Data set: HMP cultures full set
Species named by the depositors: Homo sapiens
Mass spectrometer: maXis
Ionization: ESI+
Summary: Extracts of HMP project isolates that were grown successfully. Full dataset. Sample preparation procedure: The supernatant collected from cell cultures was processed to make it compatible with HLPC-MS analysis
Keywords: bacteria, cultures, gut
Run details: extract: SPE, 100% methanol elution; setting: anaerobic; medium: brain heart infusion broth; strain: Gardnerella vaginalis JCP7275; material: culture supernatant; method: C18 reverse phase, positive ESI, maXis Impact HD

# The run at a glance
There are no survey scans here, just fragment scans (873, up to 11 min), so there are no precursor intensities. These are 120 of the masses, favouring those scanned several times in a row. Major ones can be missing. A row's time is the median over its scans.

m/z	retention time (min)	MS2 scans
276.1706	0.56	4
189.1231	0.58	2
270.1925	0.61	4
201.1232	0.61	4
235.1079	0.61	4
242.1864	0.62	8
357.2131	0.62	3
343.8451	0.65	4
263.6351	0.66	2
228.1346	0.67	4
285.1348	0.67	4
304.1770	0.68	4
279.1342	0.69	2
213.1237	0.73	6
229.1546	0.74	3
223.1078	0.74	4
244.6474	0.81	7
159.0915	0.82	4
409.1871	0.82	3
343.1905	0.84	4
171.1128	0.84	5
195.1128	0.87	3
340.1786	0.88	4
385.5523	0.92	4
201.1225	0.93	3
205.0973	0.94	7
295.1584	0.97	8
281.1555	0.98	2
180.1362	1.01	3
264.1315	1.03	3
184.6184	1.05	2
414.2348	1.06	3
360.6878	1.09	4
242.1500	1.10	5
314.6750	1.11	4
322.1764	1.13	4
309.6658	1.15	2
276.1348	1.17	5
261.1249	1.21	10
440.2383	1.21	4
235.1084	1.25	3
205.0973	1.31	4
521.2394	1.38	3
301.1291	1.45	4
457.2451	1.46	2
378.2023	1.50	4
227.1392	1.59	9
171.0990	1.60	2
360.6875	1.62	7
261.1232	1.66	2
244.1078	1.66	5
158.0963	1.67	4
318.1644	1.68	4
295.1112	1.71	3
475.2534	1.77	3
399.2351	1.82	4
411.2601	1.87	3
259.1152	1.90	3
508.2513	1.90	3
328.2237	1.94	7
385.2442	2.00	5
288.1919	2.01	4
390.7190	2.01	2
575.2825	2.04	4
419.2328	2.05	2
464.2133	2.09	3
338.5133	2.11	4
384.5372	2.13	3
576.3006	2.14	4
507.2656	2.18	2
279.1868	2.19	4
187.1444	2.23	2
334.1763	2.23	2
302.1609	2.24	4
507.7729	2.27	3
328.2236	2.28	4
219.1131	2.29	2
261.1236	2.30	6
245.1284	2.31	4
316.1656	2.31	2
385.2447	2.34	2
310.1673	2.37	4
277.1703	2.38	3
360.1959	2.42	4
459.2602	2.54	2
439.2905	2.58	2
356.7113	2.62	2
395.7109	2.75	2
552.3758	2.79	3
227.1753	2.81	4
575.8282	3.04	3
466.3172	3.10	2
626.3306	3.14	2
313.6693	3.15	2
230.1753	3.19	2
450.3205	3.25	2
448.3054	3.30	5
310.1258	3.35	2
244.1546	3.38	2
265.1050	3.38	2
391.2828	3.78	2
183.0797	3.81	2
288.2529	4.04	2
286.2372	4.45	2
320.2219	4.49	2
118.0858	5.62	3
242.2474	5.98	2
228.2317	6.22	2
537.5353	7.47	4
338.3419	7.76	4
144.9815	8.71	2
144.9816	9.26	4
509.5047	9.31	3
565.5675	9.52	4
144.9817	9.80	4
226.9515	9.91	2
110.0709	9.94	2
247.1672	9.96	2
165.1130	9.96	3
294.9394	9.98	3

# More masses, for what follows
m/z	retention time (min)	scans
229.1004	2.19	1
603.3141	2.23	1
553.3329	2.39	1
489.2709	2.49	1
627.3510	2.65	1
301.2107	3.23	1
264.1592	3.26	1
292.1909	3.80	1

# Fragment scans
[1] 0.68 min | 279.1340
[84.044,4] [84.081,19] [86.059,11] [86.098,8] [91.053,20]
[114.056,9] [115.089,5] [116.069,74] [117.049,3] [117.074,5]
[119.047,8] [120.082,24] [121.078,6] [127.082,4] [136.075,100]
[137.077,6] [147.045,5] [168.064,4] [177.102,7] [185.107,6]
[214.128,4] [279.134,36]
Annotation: Level 3: C14H18N2O4 | [M+H]+ | tyrosyl-proline or isomer | NC(Cc1ccc(O)cc1)C(=O)N1CCCC1C(=O)O. Compound class: Organic acids and derivatives > Carboxylic acids and derivatives.
Peak formulas, by exact mass:
  84.044 C4H6NO+
  84.081 C5H10N+
  116.069 C5H10NO2+
  136.075 C8H10NO+
  279.134 C14H19N2O4+ precursor

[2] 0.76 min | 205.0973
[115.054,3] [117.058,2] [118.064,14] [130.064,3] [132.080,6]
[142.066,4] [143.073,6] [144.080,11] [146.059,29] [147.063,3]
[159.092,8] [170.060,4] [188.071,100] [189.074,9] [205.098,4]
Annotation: Putatively Tryptophan (C11H12N2O2, [M+H]+): c12ccccc1[nH]cc2CC(N)C(=O)O Ambiguous: O=C(O)CNCc1c[nH]c2ccccc12 fits too. Class: Indoles and derivatives.
Peak formulas, by exact mass:
  115.054 C9H7+ (loss of C2H6N2O2)
  118.064 C8H8N+ (loss of C3H5NO2)
  130.064 C9H8N+ (loss of C2H5NO2)
  132.080 C9H10N+ (loss of C2H3NO2)
  142.066 C10H8N+ (loss of CH5NO2)
  144.080 C10H10N+ (loss of CH3NO2)
  146.059 C9H8NO+ (loss of C2H5NO)
  159.092 C10H11N2+ (loss of CH2O2)
  170.060 C11H8NO+ (loss of H2O + NH3)
  188.071 C11H10NO2+ (loss of NH3)
  205.098 C11H13N2O2+ precursor

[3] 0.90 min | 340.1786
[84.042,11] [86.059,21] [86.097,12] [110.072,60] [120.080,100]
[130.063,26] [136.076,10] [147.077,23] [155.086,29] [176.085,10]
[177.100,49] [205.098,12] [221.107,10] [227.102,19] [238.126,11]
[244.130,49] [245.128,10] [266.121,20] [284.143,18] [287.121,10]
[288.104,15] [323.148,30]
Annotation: [M+H]+ of C18H21N5O2; a weak lead is Alogliptin, Cn1c(=O)cc(N2CCCC(N)C2)n(Cc2ccccc2C#N)c1=O or something close to it. This scan alone may not settle the call.
Peak formulas, by exact mass:
  86.059 C4H8NO+
  86.097 C5H12N+
  110.072 C5H8N3+
  136.076 C8H10NO+
  155.086 C12H11+
  205.098 C11H13N2O2+
  221.107 C15H13N2+
  244.130 C13H16N4O+•
  245.128 C14H17N2O2+ (loss of C4H5N3)
  323.148 C18H19N4O2+ (loss of NH3)
Structure candidates for C18H21N5O2 [M+H]+, most likely first:
  Alogliptin, Cn1c(=O)cc(N2CCCC(N)C2)n(Cc2ccccc2C#N)c1=O (0.38)
  other (0.62)

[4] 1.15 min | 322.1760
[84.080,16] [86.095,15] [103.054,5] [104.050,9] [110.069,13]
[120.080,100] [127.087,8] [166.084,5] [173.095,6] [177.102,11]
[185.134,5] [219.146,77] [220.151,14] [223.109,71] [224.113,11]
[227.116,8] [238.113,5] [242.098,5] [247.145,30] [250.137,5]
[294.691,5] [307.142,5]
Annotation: Likely Val-Phe-Gly, CC(C)C(N)C(=O)NC(Cc1ccccc1)C(=O)NCC(=O)O or a close isomer (C16H23N3O4, [M+H]+). Class: Polypeptides.
Peak formulas, by exact mass:
  84.080 C5H10N+
  103.054 C8H7+
  104.050 C7H6N+
  127.087 C6H11N2O+
  173.095 C12H13O+
  177.102 C10H13N2O+
  223.109 C14H13N3+•
  227.116 C14H15N2O+

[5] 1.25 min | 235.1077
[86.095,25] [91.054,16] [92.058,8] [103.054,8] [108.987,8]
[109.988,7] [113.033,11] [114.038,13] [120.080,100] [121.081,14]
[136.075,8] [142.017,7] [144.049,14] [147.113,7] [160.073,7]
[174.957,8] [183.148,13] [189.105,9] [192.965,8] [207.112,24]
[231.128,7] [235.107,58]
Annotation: [M+H]+ of C12H14N2O3; a weak lead is CYCLO(-PHE-SER), O=C1NC(Cc2ccccc2)C(=O)NC1CO or something close to it. Class: Carboxylic acids and derivatives.
Peak formulas, by exact mass:
  91.054 C7H7+
  103.054 C8H7+
  109.988 C4NO3+
  113.033 C4H5N2O2+
  136.075 C8H10NO+ (loss of C4H5NO2)
  207.112 C11H15N2O2+ (loss of CO)
  235.107 C12H15N2O3+ precursor

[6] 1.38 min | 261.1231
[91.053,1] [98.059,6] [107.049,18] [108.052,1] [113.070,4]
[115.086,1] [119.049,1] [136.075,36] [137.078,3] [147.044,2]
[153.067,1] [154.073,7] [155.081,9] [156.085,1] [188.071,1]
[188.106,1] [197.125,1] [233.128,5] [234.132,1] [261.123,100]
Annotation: Level 3: C14H16N2O3 | [M+H]+ | cyclo(tyrosyl-prolyl) or isomer | O=C1C(Cc2ccc(O)cc2)N=C(O)C2CCCN12. Class: Carboxylic acids and derivatives.
Peak formulas, by exact mass:
  91.053 C7H7+
  98.059 C5H8NO+
  107.049 C7H7O+
  113.070 C5H9N2O+
  119.049 C8H7O+
  136.075 C8H10NO+
  147.044 C9H7O2+
  154.073 C7H10N2O2+•
  155.081 C7H11N2O2+
  188.106 C12H14NO+ (loss of C2H3NO2)
  233.128 C13H17N2O2+ (loss of CO)
  261.123 C14H17N2O3+ precursor

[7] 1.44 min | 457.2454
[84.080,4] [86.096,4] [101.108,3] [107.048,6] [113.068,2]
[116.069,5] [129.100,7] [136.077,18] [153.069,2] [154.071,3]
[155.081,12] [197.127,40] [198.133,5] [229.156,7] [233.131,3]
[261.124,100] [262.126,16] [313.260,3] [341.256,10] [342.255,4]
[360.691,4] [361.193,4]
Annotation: [M+H]+ of C24H32N4O5; a weak lead is Mabetailiamide, CC(C)C1NC(=O)C2CCCN2C(=O)C(Cc2ccc(O)cc2)NC(=O)C2CCCN2C1=O or something close to it. Class: Carboxylic acids and derivatives.
Peak formulas, by exact mass:
  84.080 C5H10N+
  107.048 C7H7O+
  116.069 C5H10NO2+
  155.081 C7H11N2O2+
  197.127 C10H17N2O2+
  261.124 C14H17N2O3+
  341.256 C22H33N2O+

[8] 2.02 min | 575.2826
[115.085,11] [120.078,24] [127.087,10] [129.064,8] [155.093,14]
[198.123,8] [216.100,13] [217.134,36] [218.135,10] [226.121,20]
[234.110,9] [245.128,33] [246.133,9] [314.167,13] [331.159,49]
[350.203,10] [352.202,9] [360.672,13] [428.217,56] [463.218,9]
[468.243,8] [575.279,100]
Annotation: Likely NC(=O)CCC(NC(=O)C1CCCN1C(=O)C1CCCN1C(=O)C(N)Cc1ccccc1)C(=O)NC(CO)C(=O)O or a close isomer (C27H38N6O8, [M+H]+).
Peak formulas, by exact mass:
  127.087 C6H11N2O+
  155.093 C6H11N4O+
  198.123 C9H16N3O2+
  216.100 C13H14NO2+
  217.134 C13H17N2O+
  226.121 C15H16NO+
  245.128 C14H17N2O2+
  331.159 C13H23N4O6+
  350.203 C13H28N5O6+
  352.202 C21H26N3O2+
  428.217 C23H30N3O5+
  463.218 C22H31N4O7+
  468.243 C21H34N5O7+
  575.279 C27H39N6O8+ precursor

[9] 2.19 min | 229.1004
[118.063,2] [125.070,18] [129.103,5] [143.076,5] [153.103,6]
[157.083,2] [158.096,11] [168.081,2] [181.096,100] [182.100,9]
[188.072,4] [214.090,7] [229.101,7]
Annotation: [M+H]+ of C10H16N2O2S; a weak lead is cyclo(methionylpropyl), CSCCC1NC(=O)C2CCCN2C1=O or something close to it. Class: Carboxylic acids and derivatives.
Peak formulas, by exact mass:
  125.070 C6H9N2O+
  153.103 C8H13N2O+ (loss of C2H4OS)
  181.096 C9H13N2O2+ (loss of CH4S)
  188.072 C8H14NO2S+ (loss of C2H3N)
  229.101 C10H17N2O2S+ precursor

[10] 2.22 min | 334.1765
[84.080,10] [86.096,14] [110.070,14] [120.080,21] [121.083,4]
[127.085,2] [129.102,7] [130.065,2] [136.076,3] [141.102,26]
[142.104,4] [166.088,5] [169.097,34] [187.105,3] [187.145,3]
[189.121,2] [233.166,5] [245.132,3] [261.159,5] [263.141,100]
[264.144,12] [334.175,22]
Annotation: Likely Ala-Pro-Phe, CC(N)C(=O)N1CCCC1C(=O)NC(Cc1ccccc1)C(=O)O or a close isomer (C17H23N3O4, [M+H]+). Class: Polypeptides.
Peak formulas, by exact mass:
  84.080 C5H10N+
  86.096 C5H12N+
  110.070 C5H8N3+
  129.102 C6H13N2O+
  141.102 C7H13N2O+
  169.097 C8H13N2O2+
  261.159 C15H21N2O2+ (loss of C2H3NO2)
  263.141 C17H17N3+•
  334.175 C17H24N3O4+ precursor

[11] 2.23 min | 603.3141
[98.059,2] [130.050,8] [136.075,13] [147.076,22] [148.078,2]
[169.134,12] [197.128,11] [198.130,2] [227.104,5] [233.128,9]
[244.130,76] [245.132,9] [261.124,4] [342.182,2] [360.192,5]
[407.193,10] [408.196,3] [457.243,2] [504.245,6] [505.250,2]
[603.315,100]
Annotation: Likely CC(C)C(N)C(=O)N1CCCC1C(=O)NC(Cc1ccc(O)cc1)C(=O)N1CCCC1C(=O)NC(CCC(N)=O)C(=O)O or a close isomer (C29H42N6O8, [M+H]+).
Peak formulas, by exact mass:
  130.050 C5H8NO3+
  136.075 C8H10NO+
  147.076 C5H11N2O3+
  169.134 C9H17N2O+
  197.128 C10H17N2O2+
  233.128 C13H17N2O2+
  244.130 C10H18N3O4+
  261.124 C14H17N2O3+
  504.245 C24H34N5O7+ (loss of C5H9NO)
  603.315 C29H43N6O8+ precursor

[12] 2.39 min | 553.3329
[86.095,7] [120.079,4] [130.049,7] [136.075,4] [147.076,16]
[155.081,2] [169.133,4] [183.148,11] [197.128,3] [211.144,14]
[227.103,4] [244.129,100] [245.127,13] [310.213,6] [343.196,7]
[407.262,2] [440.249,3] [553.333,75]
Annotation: [M+H]+ of C26H44N6O7; a weak lead is CC(C)CC(N)C(=O)N1CCCC1C(=O)NC(C(=O)N1CCCC1C(=O)NC(CCC(N)=O)C(=O)O)C(C)C or something close to it.
Peak formulas, by exact mass:
  86.095 C5H12N+
  130.049 C5H8NO3+
  136.075 C8H10NO+
  147.076 C5H11N2O3+
  183.148 C10H19N2O+
  211.144 C11H19N2O2+
  244.129 C10H18N3O4+
  245.127 C14H17N2O2+
  343.196 C15H27N4O5+
  553.333 C26H45N6O7+ precursor

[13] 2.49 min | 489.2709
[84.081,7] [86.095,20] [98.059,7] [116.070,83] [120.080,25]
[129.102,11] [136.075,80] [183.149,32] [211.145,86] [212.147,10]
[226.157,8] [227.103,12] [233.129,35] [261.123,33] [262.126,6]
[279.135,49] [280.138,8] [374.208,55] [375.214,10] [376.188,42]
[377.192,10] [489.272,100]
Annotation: [M+H]+ of C25H36N4O6; a weak lead is CC(C)CC(N)C(=O)N1CCCC1C(=O)NC(Cc1ccc(O)cc1)C(=O)N1CCCC1C(=O)O or something close to it. Class: Polypeptides.
Peak formulas, by exact mass:
  84.081 C5H10N+
  86.095 C5H12N+
  98.059 C5H8NO+
  116.070 C5H10NO2+
  129.102 C6H13N2O+
  136.075 C8H10NO+
  183.149 C10H19N2O+
  211.145 C11H19N2O2+
  226.157 C16H20N+
  227.103 C10H15N2O4+
  233.129 C13H17N2O2+
  261.123 C14H17N2O3+
  279.135 C14H19N2O4+
  374.208 C20H28N3O4+
  489.272 C25H37N4O6+ precursor
Structure candidates for C25H36N4O6 [M+H]+, most likely first:
  CC(C)CC(N)C(=O)N1CCCC1C(=O)NC(Cc1ccc(O)cc1)C(=O)N1CCCC1C(=O)O (0.34)
  CCC(C)C(N)C(=O)N1CCCC1C(=O)NC(Cc1ccc(O)cc1)C(=O)N1CCCC1C(=O)O (in silico) (0.06)
  other (0.60)

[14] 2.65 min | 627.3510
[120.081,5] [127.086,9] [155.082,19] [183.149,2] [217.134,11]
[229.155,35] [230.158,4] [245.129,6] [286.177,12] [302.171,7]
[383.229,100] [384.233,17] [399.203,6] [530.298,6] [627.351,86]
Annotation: Likely Isoleucine, L-prolyl-phenylalanyl-prolylglycyl-prolyl-, CCC(C)C(NC(=O)C1CCCN1C(=O)CNC(=O)C1CCCN1C(=O)C(Cc1ccccc1)NC(=O)C1CCCN1)C(=O)O or a close isomer (C32H46N6O7, [M+H]+). Class: Polypeptides.
Peak formulas, by exact mass:
  127.086 C6H11N2O+
  155.082 C7H11N2O2+
  217.134 C13H17N2O+
  229.155 C11H21N2O3+
  245.129 C14H17N2O2+
  302.171 C13H24N3O5+
  399.203 C21H27N4O4+
  530.298 C27H40N5O6+ (loss of C5H7NO)
  627.351 C32H47N6O7+ precursor

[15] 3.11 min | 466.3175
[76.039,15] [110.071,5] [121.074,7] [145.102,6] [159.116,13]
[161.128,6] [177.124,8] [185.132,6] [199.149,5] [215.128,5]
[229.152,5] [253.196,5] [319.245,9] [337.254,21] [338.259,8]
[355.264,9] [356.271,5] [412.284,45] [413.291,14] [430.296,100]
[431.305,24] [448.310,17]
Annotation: Level 3: C26H43NO6 | [M+H]+ | glycohyocholic acid or isomer | CC(CCC(=O)NCC(=O)O)C1CCC2C3C(O)C(O)C4CC(O)CCC4(C)C3CCC12C.
Peak formulas, by exact mass:
  76.039 C2H6NO2+
  319.245 C17H35O5+
  337.254 C24H33O+
  355.264 C24H35O2+
  412.284 C26H38NO3+ (loss of 3 H2O)
  430.296 C26H40NO4+ (loss of 2 H2O)
  431.305 C26H41NO4+•

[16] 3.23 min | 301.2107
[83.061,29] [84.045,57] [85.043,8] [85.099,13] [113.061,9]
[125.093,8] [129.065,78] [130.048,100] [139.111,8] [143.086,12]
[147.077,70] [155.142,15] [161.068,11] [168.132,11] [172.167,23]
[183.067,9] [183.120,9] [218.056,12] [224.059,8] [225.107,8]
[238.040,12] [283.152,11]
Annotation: Tentatively Gln-C10:0, CCCCCCCCCC(=O)NC(CCC(N)=O)C(=O)O (C15H28N2O4, [M+H]+). Class: Carboxylic acids and derivatives.
Peak formulas, by exact mass:
  83.061 C4H7N2+
  84.045 C4H6NO+
  129.065 C5H9N2O2+
  130.048 C5H8NO3+
  139.111 C9H15O+
  143.086 C11H11+
  147.077 C5H11N2O3+
  155.142 C10H19O+
Structure candidates for C15H28N2O4 [M+H]+, most likely first:
  Gln-C10:0, CCCCCCCCCC(=O)NC(CCC(N)=O)C(=O)O (0.61)
  2-amino-5-(decanoylamino)-5-oxopentanoic acid, CCCCCCCCCC(=O)NC(=O)CCC(N)C(=O)O (0.04)
  other (0.35)

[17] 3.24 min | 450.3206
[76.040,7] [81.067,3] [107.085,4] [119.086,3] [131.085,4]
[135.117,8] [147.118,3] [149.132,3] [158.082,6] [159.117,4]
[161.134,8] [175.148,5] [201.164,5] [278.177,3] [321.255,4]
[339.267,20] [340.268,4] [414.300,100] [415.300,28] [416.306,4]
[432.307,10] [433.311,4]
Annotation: Formula C26H43NO5, ion [M+H]+. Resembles Glycoursodeoxycholic acid (CC(CCC(=O)NCC(=O)O)C1CCC2C3C(O)CC4CC(O)CCC4(C)C3CCC12C) but not peak for peak; possibly an isomer. The isomer glycodeoxycholic acid (CC(CCC(=O)NCC(=O)O)C1CCC2C3CCC4CC(O)CCC4(C)C3CC(O)C12C) fits about as well. Class: Steroids and steroid derivatives.
Peak formulas, by exact mass:
  135.117 C10H15+
  158.082 C7H12NO3+
  175.148 C13H19+
  201.164 C15H21+
  321.255 C24H33+
  339.267 C24H35O+
  414.300 C26H40NO3+ (loss of 2 H2O)
  432.307 C26H42NO4+ (loss of H2O)

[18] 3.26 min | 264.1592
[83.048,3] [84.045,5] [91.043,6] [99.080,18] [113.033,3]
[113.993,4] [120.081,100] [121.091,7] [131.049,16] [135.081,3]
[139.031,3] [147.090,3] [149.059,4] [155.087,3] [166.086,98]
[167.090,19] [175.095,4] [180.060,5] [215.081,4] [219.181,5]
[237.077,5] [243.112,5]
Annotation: Tentatively Phe-C6:0, CCCCCC(=O)NC(Cc1ccccc1)C(=O)O (C15H21NO3, [M+H]+). Class: Carboxylic acids and derivatives.
Peak formulas, by exact mass:
  84.045 C4H6NO+
  99.080 C6H11O+
  131.049 C9H7O+
  166.086 C9H12NO2+ (loss of C6H10O)
Structure candidates for C15H21NO3 [M+H]+, most likely first:
  Phe-C6:0, CCCCCC(=O)NC(Cc1ccccc1)C(=O)O (0.63)
  2-(4-methylpentanoylamino)-3-phenylpropanoic acid, CC(C)CCC(=O)NC(Cc1ccccc1)C(=O)O (0.07)
  other (0.30)

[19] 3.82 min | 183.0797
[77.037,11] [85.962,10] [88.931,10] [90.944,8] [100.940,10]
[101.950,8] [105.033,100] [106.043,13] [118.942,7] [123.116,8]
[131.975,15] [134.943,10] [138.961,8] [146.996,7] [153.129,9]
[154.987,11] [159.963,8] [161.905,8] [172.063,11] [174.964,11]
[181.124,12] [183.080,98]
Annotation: [M+H]+ of C13H10O; a weak lead is Benzophenone, O=C(c1ccccc1)c1ccccc1 or something close to it. Class: Benzene and substituted derivatives.
Peak formulas, by exact mass:
  105.033 C7H5O+ (loss of C6H6)
  183.080 C13H11O+ precursor
Structure candidates for C13H10O [M+H]+, most likely first:
  Benzophenone, O=C(c1ccccc1)c1ccccc1 (0.43)
  other (0.57)

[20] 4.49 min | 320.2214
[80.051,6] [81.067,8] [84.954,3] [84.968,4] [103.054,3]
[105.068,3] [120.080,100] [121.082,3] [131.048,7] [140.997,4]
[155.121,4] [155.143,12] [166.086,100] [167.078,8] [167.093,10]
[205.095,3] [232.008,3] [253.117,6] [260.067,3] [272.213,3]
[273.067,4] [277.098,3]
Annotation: [M+H]+ of C19H29NO3, probably Phe-C10:0, CCCCCCCCCC(=O)NC(Cc1ccccc1)C(=O)O. Class: Carboxylic acids and derivatives.
Peak formulas, by exact mass:
  131.048 C9H7O+
  155.143 C10H19O+ (piece *C(=O)CCCCCCCCC)
  166.086 C9H12NO2+ (piece *NC(Cc1ccccc1)C(=O)O)
  167.093 C9H13NO2+•
Structure candidates for C19H29NO3 [M+H]+, most likely first:
  Phe-C10:0, CCCCCCCCCC(=O)NC(Cc1ccccc1)C(=O)O (0.75)
  other (0.25)

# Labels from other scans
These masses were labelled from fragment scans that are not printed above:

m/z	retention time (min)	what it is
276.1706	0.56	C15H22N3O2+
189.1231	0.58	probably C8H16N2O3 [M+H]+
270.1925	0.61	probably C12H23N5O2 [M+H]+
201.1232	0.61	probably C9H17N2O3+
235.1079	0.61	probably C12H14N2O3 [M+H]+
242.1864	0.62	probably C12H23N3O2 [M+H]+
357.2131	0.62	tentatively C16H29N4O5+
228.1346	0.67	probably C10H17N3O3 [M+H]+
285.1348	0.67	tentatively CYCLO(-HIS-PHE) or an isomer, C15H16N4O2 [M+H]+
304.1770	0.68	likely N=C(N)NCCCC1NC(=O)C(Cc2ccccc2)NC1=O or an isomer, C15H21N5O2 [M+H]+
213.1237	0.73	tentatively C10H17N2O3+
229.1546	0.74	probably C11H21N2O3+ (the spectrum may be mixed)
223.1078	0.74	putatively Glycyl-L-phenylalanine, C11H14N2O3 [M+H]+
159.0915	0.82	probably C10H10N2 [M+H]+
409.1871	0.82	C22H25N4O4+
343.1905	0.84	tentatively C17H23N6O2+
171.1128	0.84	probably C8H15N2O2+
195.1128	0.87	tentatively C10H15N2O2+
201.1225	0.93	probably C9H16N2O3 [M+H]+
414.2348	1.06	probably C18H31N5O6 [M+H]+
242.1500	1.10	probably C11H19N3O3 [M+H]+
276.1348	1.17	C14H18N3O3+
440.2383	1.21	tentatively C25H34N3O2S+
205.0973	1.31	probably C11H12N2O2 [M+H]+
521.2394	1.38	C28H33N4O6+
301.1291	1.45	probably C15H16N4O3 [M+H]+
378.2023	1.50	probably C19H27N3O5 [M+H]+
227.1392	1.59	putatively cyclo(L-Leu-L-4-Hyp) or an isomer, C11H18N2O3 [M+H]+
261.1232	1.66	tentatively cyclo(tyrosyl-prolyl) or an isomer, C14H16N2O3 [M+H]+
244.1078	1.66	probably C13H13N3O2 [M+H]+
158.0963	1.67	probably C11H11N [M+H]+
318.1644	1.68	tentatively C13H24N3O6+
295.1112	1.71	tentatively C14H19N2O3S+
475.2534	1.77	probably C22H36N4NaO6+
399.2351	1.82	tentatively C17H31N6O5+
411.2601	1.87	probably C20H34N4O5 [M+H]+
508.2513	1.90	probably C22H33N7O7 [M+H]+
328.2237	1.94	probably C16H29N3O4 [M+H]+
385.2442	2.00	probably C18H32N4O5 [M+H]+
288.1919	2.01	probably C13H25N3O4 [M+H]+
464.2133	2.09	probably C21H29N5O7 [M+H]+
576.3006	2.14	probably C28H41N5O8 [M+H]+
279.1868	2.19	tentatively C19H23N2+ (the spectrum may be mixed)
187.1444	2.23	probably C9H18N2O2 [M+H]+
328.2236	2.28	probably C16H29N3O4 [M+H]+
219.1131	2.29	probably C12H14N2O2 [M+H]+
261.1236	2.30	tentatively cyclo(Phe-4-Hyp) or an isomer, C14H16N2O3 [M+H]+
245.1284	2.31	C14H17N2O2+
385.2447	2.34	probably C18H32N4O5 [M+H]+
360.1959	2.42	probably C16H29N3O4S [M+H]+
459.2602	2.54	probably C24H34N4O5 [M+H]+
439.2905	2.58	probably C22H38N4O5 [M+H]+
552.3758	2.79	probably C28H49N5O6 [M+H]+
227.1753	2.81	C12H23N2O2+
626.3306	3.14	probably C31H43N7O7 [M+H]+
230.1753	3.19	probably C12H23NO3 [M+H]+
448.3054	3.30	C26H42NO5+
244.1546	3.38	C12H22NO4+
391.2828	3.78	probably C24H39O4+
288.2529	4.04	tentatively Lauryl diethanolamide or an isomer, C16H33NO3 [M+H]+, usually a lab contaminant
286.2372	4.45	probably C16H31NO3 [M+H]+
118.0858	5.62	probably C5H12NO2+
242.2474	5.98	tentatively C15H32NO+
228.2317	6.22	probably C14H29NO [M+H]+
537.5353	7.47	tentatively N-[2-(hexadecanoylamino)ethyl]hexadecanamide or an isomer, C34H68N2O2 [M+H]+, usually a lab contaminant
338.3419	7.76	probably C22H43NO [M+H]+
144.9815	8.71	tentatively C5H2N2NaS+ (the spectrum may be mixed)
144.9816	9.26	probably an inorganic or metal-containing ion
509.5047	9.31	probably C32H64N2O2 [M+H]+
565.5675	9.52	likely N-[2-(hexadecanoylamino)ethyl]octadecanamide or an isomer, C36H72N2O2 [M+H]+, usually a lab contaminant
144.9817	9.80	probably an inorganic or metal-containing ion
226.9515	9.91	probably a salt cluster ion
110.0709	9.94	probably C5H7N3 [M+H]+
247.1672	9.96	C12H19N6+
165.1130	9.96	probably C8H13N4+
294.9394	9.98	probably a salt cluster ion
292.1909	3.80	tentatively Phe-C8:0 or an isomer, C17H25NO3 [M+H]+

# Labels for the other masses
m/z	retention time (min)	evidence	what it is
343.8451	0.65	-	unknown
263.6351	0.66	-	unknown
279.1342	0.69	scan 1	tentatively tyrosyl-proline or an isomer, C14H18N2O4 [M+H]+
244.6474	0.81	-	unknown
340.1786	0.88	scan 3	tentatively Alogliptin or an isomer, C18H21N5O2 [M+H]+
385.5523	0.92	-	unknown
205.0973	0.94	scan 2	putatively Tryptophan or an isomer, C11H12N2O2 [M+H]+
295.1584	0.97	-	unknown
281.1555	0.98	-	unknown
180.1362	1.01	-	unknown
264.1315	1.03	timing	probably [M+Na]+ of the molecule that gives 242.1500 (C11H19N3O3)
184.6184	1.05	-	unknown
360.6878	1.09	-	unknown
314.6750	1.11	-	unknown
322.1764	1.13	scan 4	likely Val-Phe-Gly or an isomer, C16H23N3O4 [M+H]+
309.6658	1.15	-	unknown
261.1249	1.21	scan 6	tentatively cyclo(tyrosyl-prolyl) or an isomer, C14H16N2O3 [M+H]+
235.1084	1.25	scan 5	tentatively CYCLO(-PHE-SER) or an isomer, C12H14N2O3 [M+H]+
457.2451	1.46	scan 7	tentatively Mabetailiamide or an isomer, C24H32N4O5 [M+H]+
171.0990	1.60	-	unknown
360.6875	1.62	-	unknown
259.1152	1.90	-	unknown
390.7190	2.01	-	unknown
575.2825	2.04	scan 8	likely NC(=O)CCC(NC(=O)C1CCCN1C(=O)C1CCCN1C(=O)C(N)Cc1ccccc1)C(=O)NC(CO)C(=O)O or an isomer, C27H38N6O8 [M+H]+
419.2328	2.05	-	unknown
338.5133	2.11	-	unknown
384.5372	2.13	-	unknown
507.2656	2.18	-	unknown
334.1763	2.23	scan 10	likely Ala-Pro-Phe or an isomer, C17H23N3O4 [M+H]+
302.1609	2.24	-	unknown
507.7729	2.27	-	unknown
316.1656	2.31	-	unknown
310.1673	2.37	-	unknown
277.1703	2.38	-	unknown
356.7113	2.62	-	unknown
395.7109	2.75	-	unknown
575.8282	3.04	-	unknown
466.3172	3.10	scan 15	tentatively glycohyocholic acid or an isomer, C26H43NO6 [M+H]+
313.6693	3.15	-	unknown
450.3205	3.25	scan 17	tentatively Glycoursodeoxycholic acid or an isomer, C26H43NO5 [M+H]+
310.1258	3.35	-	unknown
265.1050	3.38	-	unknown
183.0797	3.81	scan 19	tentatively Benzophenone or an isomer, C13H10O [M+H]+, usually a lab contaminant
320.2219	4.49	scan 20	likely Phe-C10:0, C19H29NO3 [M+H]+
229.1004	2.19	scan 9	tentatively cyclo(methionylpropyl) or an isomer, C10H16N2O2S [M+H]+
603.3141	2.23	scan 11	likely CC(C)C(N)C(=O)N1CCCC1C(=O)NC(Cc1ccc(O)cc1)C(=O)N1CCCC1C(=O)NC(CCC(N)=O)C(=O)O or an isomer, C29H42N6O8 [M+H]+
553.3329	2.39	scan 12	tentatively CC(C)CC(N)C(=O)N1CCCC1C(=O)NC(C(=O)N1CCCC1C(=O)NC(CCC(N)=O)C(=O)O)C(C)C or an isomer, C26H44N6O7 [M+H]+
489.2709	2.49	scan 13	tentatively CC(C)CC(N)C(=O)N1CCCC1C(=O)NC(Cc1ccc(O)cc1)C(=O)N1CCCC1C(=O)O or an isomer, C25H36N4O6 [M+H]+
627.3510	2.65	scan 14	likely Isoleucine, L-prolyl-phenylalanyl-prolylglycyl-prolyl- or an isomer, C32H46N6O7 [M+H]+
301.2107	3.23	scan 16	tentatively Gln-C10:0, C15H28N2O4 [M+H]+
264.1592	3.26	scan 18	tentatively Phe-C6:0, C15H21NO3 [M+H]+

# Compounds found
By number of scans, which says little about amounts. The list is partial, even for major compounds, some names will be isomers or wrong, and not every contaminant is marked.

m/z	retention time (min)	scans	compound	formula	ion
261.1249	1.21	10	tentatively cyclo(tyrosyl-prolyl) or an isomer	C14H16N2O3	[M+H]+
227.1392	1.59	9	putatively cyclo(L-Leu-L-4-Hyp) or an isomer	C11H18N2O3	[M+H]+
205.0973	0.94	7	putatively Tryptophan or an isomer	C11H12N2O2	[M+H]+
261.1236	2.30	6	tentatively cyclo(Phe-4-Hyp) or an isomer	C14H16N2O3	[M+H]+
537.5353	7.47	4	tentatively N-[2-(hexadecanoylamino)ethyl]hexadecanamide or an isomer, usually a lab contaminant	C34H68N2O2	[M+H]+
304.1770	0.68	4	likely N=C(N)NCCCC1NC(=O)C(Cc2ccccc2)NC1=O or an isomer	C15H21N5O2	[M+H]+
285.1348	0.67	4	tentatively CYCLO(-HIS-PHE) or an isomer	C15H16N4O2	[M+H]+
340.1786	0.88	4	tentatively Alogliptin or an isomer	C18H21N5O2	[M+H]+
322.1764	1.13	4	likely Val-Phe-Gly or an isomer	C16H23N3O4	[M+H]+
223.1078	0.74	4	putatively Glycyl-L-phenylalanine	C11H14N2O3	[M+H]+
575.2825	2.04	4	likely NC(=O)CCC(NC(=O)C1CCCN1C(=O)C1CCCN1C(=O)C(N)Cc1ccccc1)C(=O)NC(CO)C(=O)O or an isomer	C27H38N6O8	[M+H]+
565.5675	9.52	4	likely N-[2-(hexadecanoylamino)ethyl]octadecanamide or an isomer, usually a lab contaminant	C36H72N2O2	[M+H]+
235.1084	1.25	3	tentatively CYCLO(-PHE-SER) or an isomer	C12H14N2O3	[M+H]+
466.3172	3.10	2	tentatively glycohyocholic acid or an isomer	C26H43NO6	[M+H]+
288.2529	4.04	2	tentatively Lauryl diethanolamide or an isomer, usually a lab contaminant	C16H33NO3	[M+H]+
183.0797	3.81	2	tentatively Benzophenone or an isomer, usually a lab contaminant	C13H10O	[M+H]+
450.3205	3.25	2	tentatively Glycoursodeoxycholic acid or an isomer	C26H43NO5	[M+H]+
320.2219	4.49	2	likely Phe-C10:0	C19H29NO3	[M+H]+
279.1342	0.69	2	tentatively tyrosyl-proline or an isomer	C14H18N2O4	[M+H]+
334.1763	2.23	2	likely Ala-Pro-Phe or an isomer	C17H23N3O4	[M+H]+
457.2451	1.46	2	tentatively Mabetailiamide or an isomer	C24H32N4O5	[M+H]+
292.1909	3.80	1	tentatively Phe-C8:0 or an isomer	C17H25NO3	[M+H]+
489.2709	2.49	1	tentatively CC(C)CC(N)C(=O)N1CCCC1C(=O)NC(Cc1ccc(O)cc1)C(=O)N1CCCC1C(=O)O or an isomer	C25H36N4O6	[M+H]+
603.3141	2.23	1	likely CC(C)C(N)C(=O)N1CCCC1C(=O)NC(Cc1ccc(O)cc1)C(=O)N1CCCC1C(=O)NC(CCC(N)=O)C(=O)O or an isomer	C29H42N6O8	[M+H]+
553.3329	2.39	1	tentatively CC(C)CC(N)C(=O)N1CCCC1C(=O)NC(C(=O)N1CCCC1C(=O)NC(CCC(N)=O)C(=O)O)C(C)C or an isomer	C26H44N6O7	[M+H]+
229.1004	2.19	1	tentatively cyclo(methionylpropyl) or an isomer	C10H16N2O2S	[M+H]+
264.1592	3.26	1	tentatively Phe-C6:0	C15H21NO3	[M+H]+
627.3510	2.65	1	likely Isoleucine, L-prolyl-phenylalanyl-prolylglycyl-prolyl- or an isomer	C32H46N6O7	[M+H]+
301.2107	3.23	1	tentatively Gln-C10:0	C15H28N2O4	[M+H]+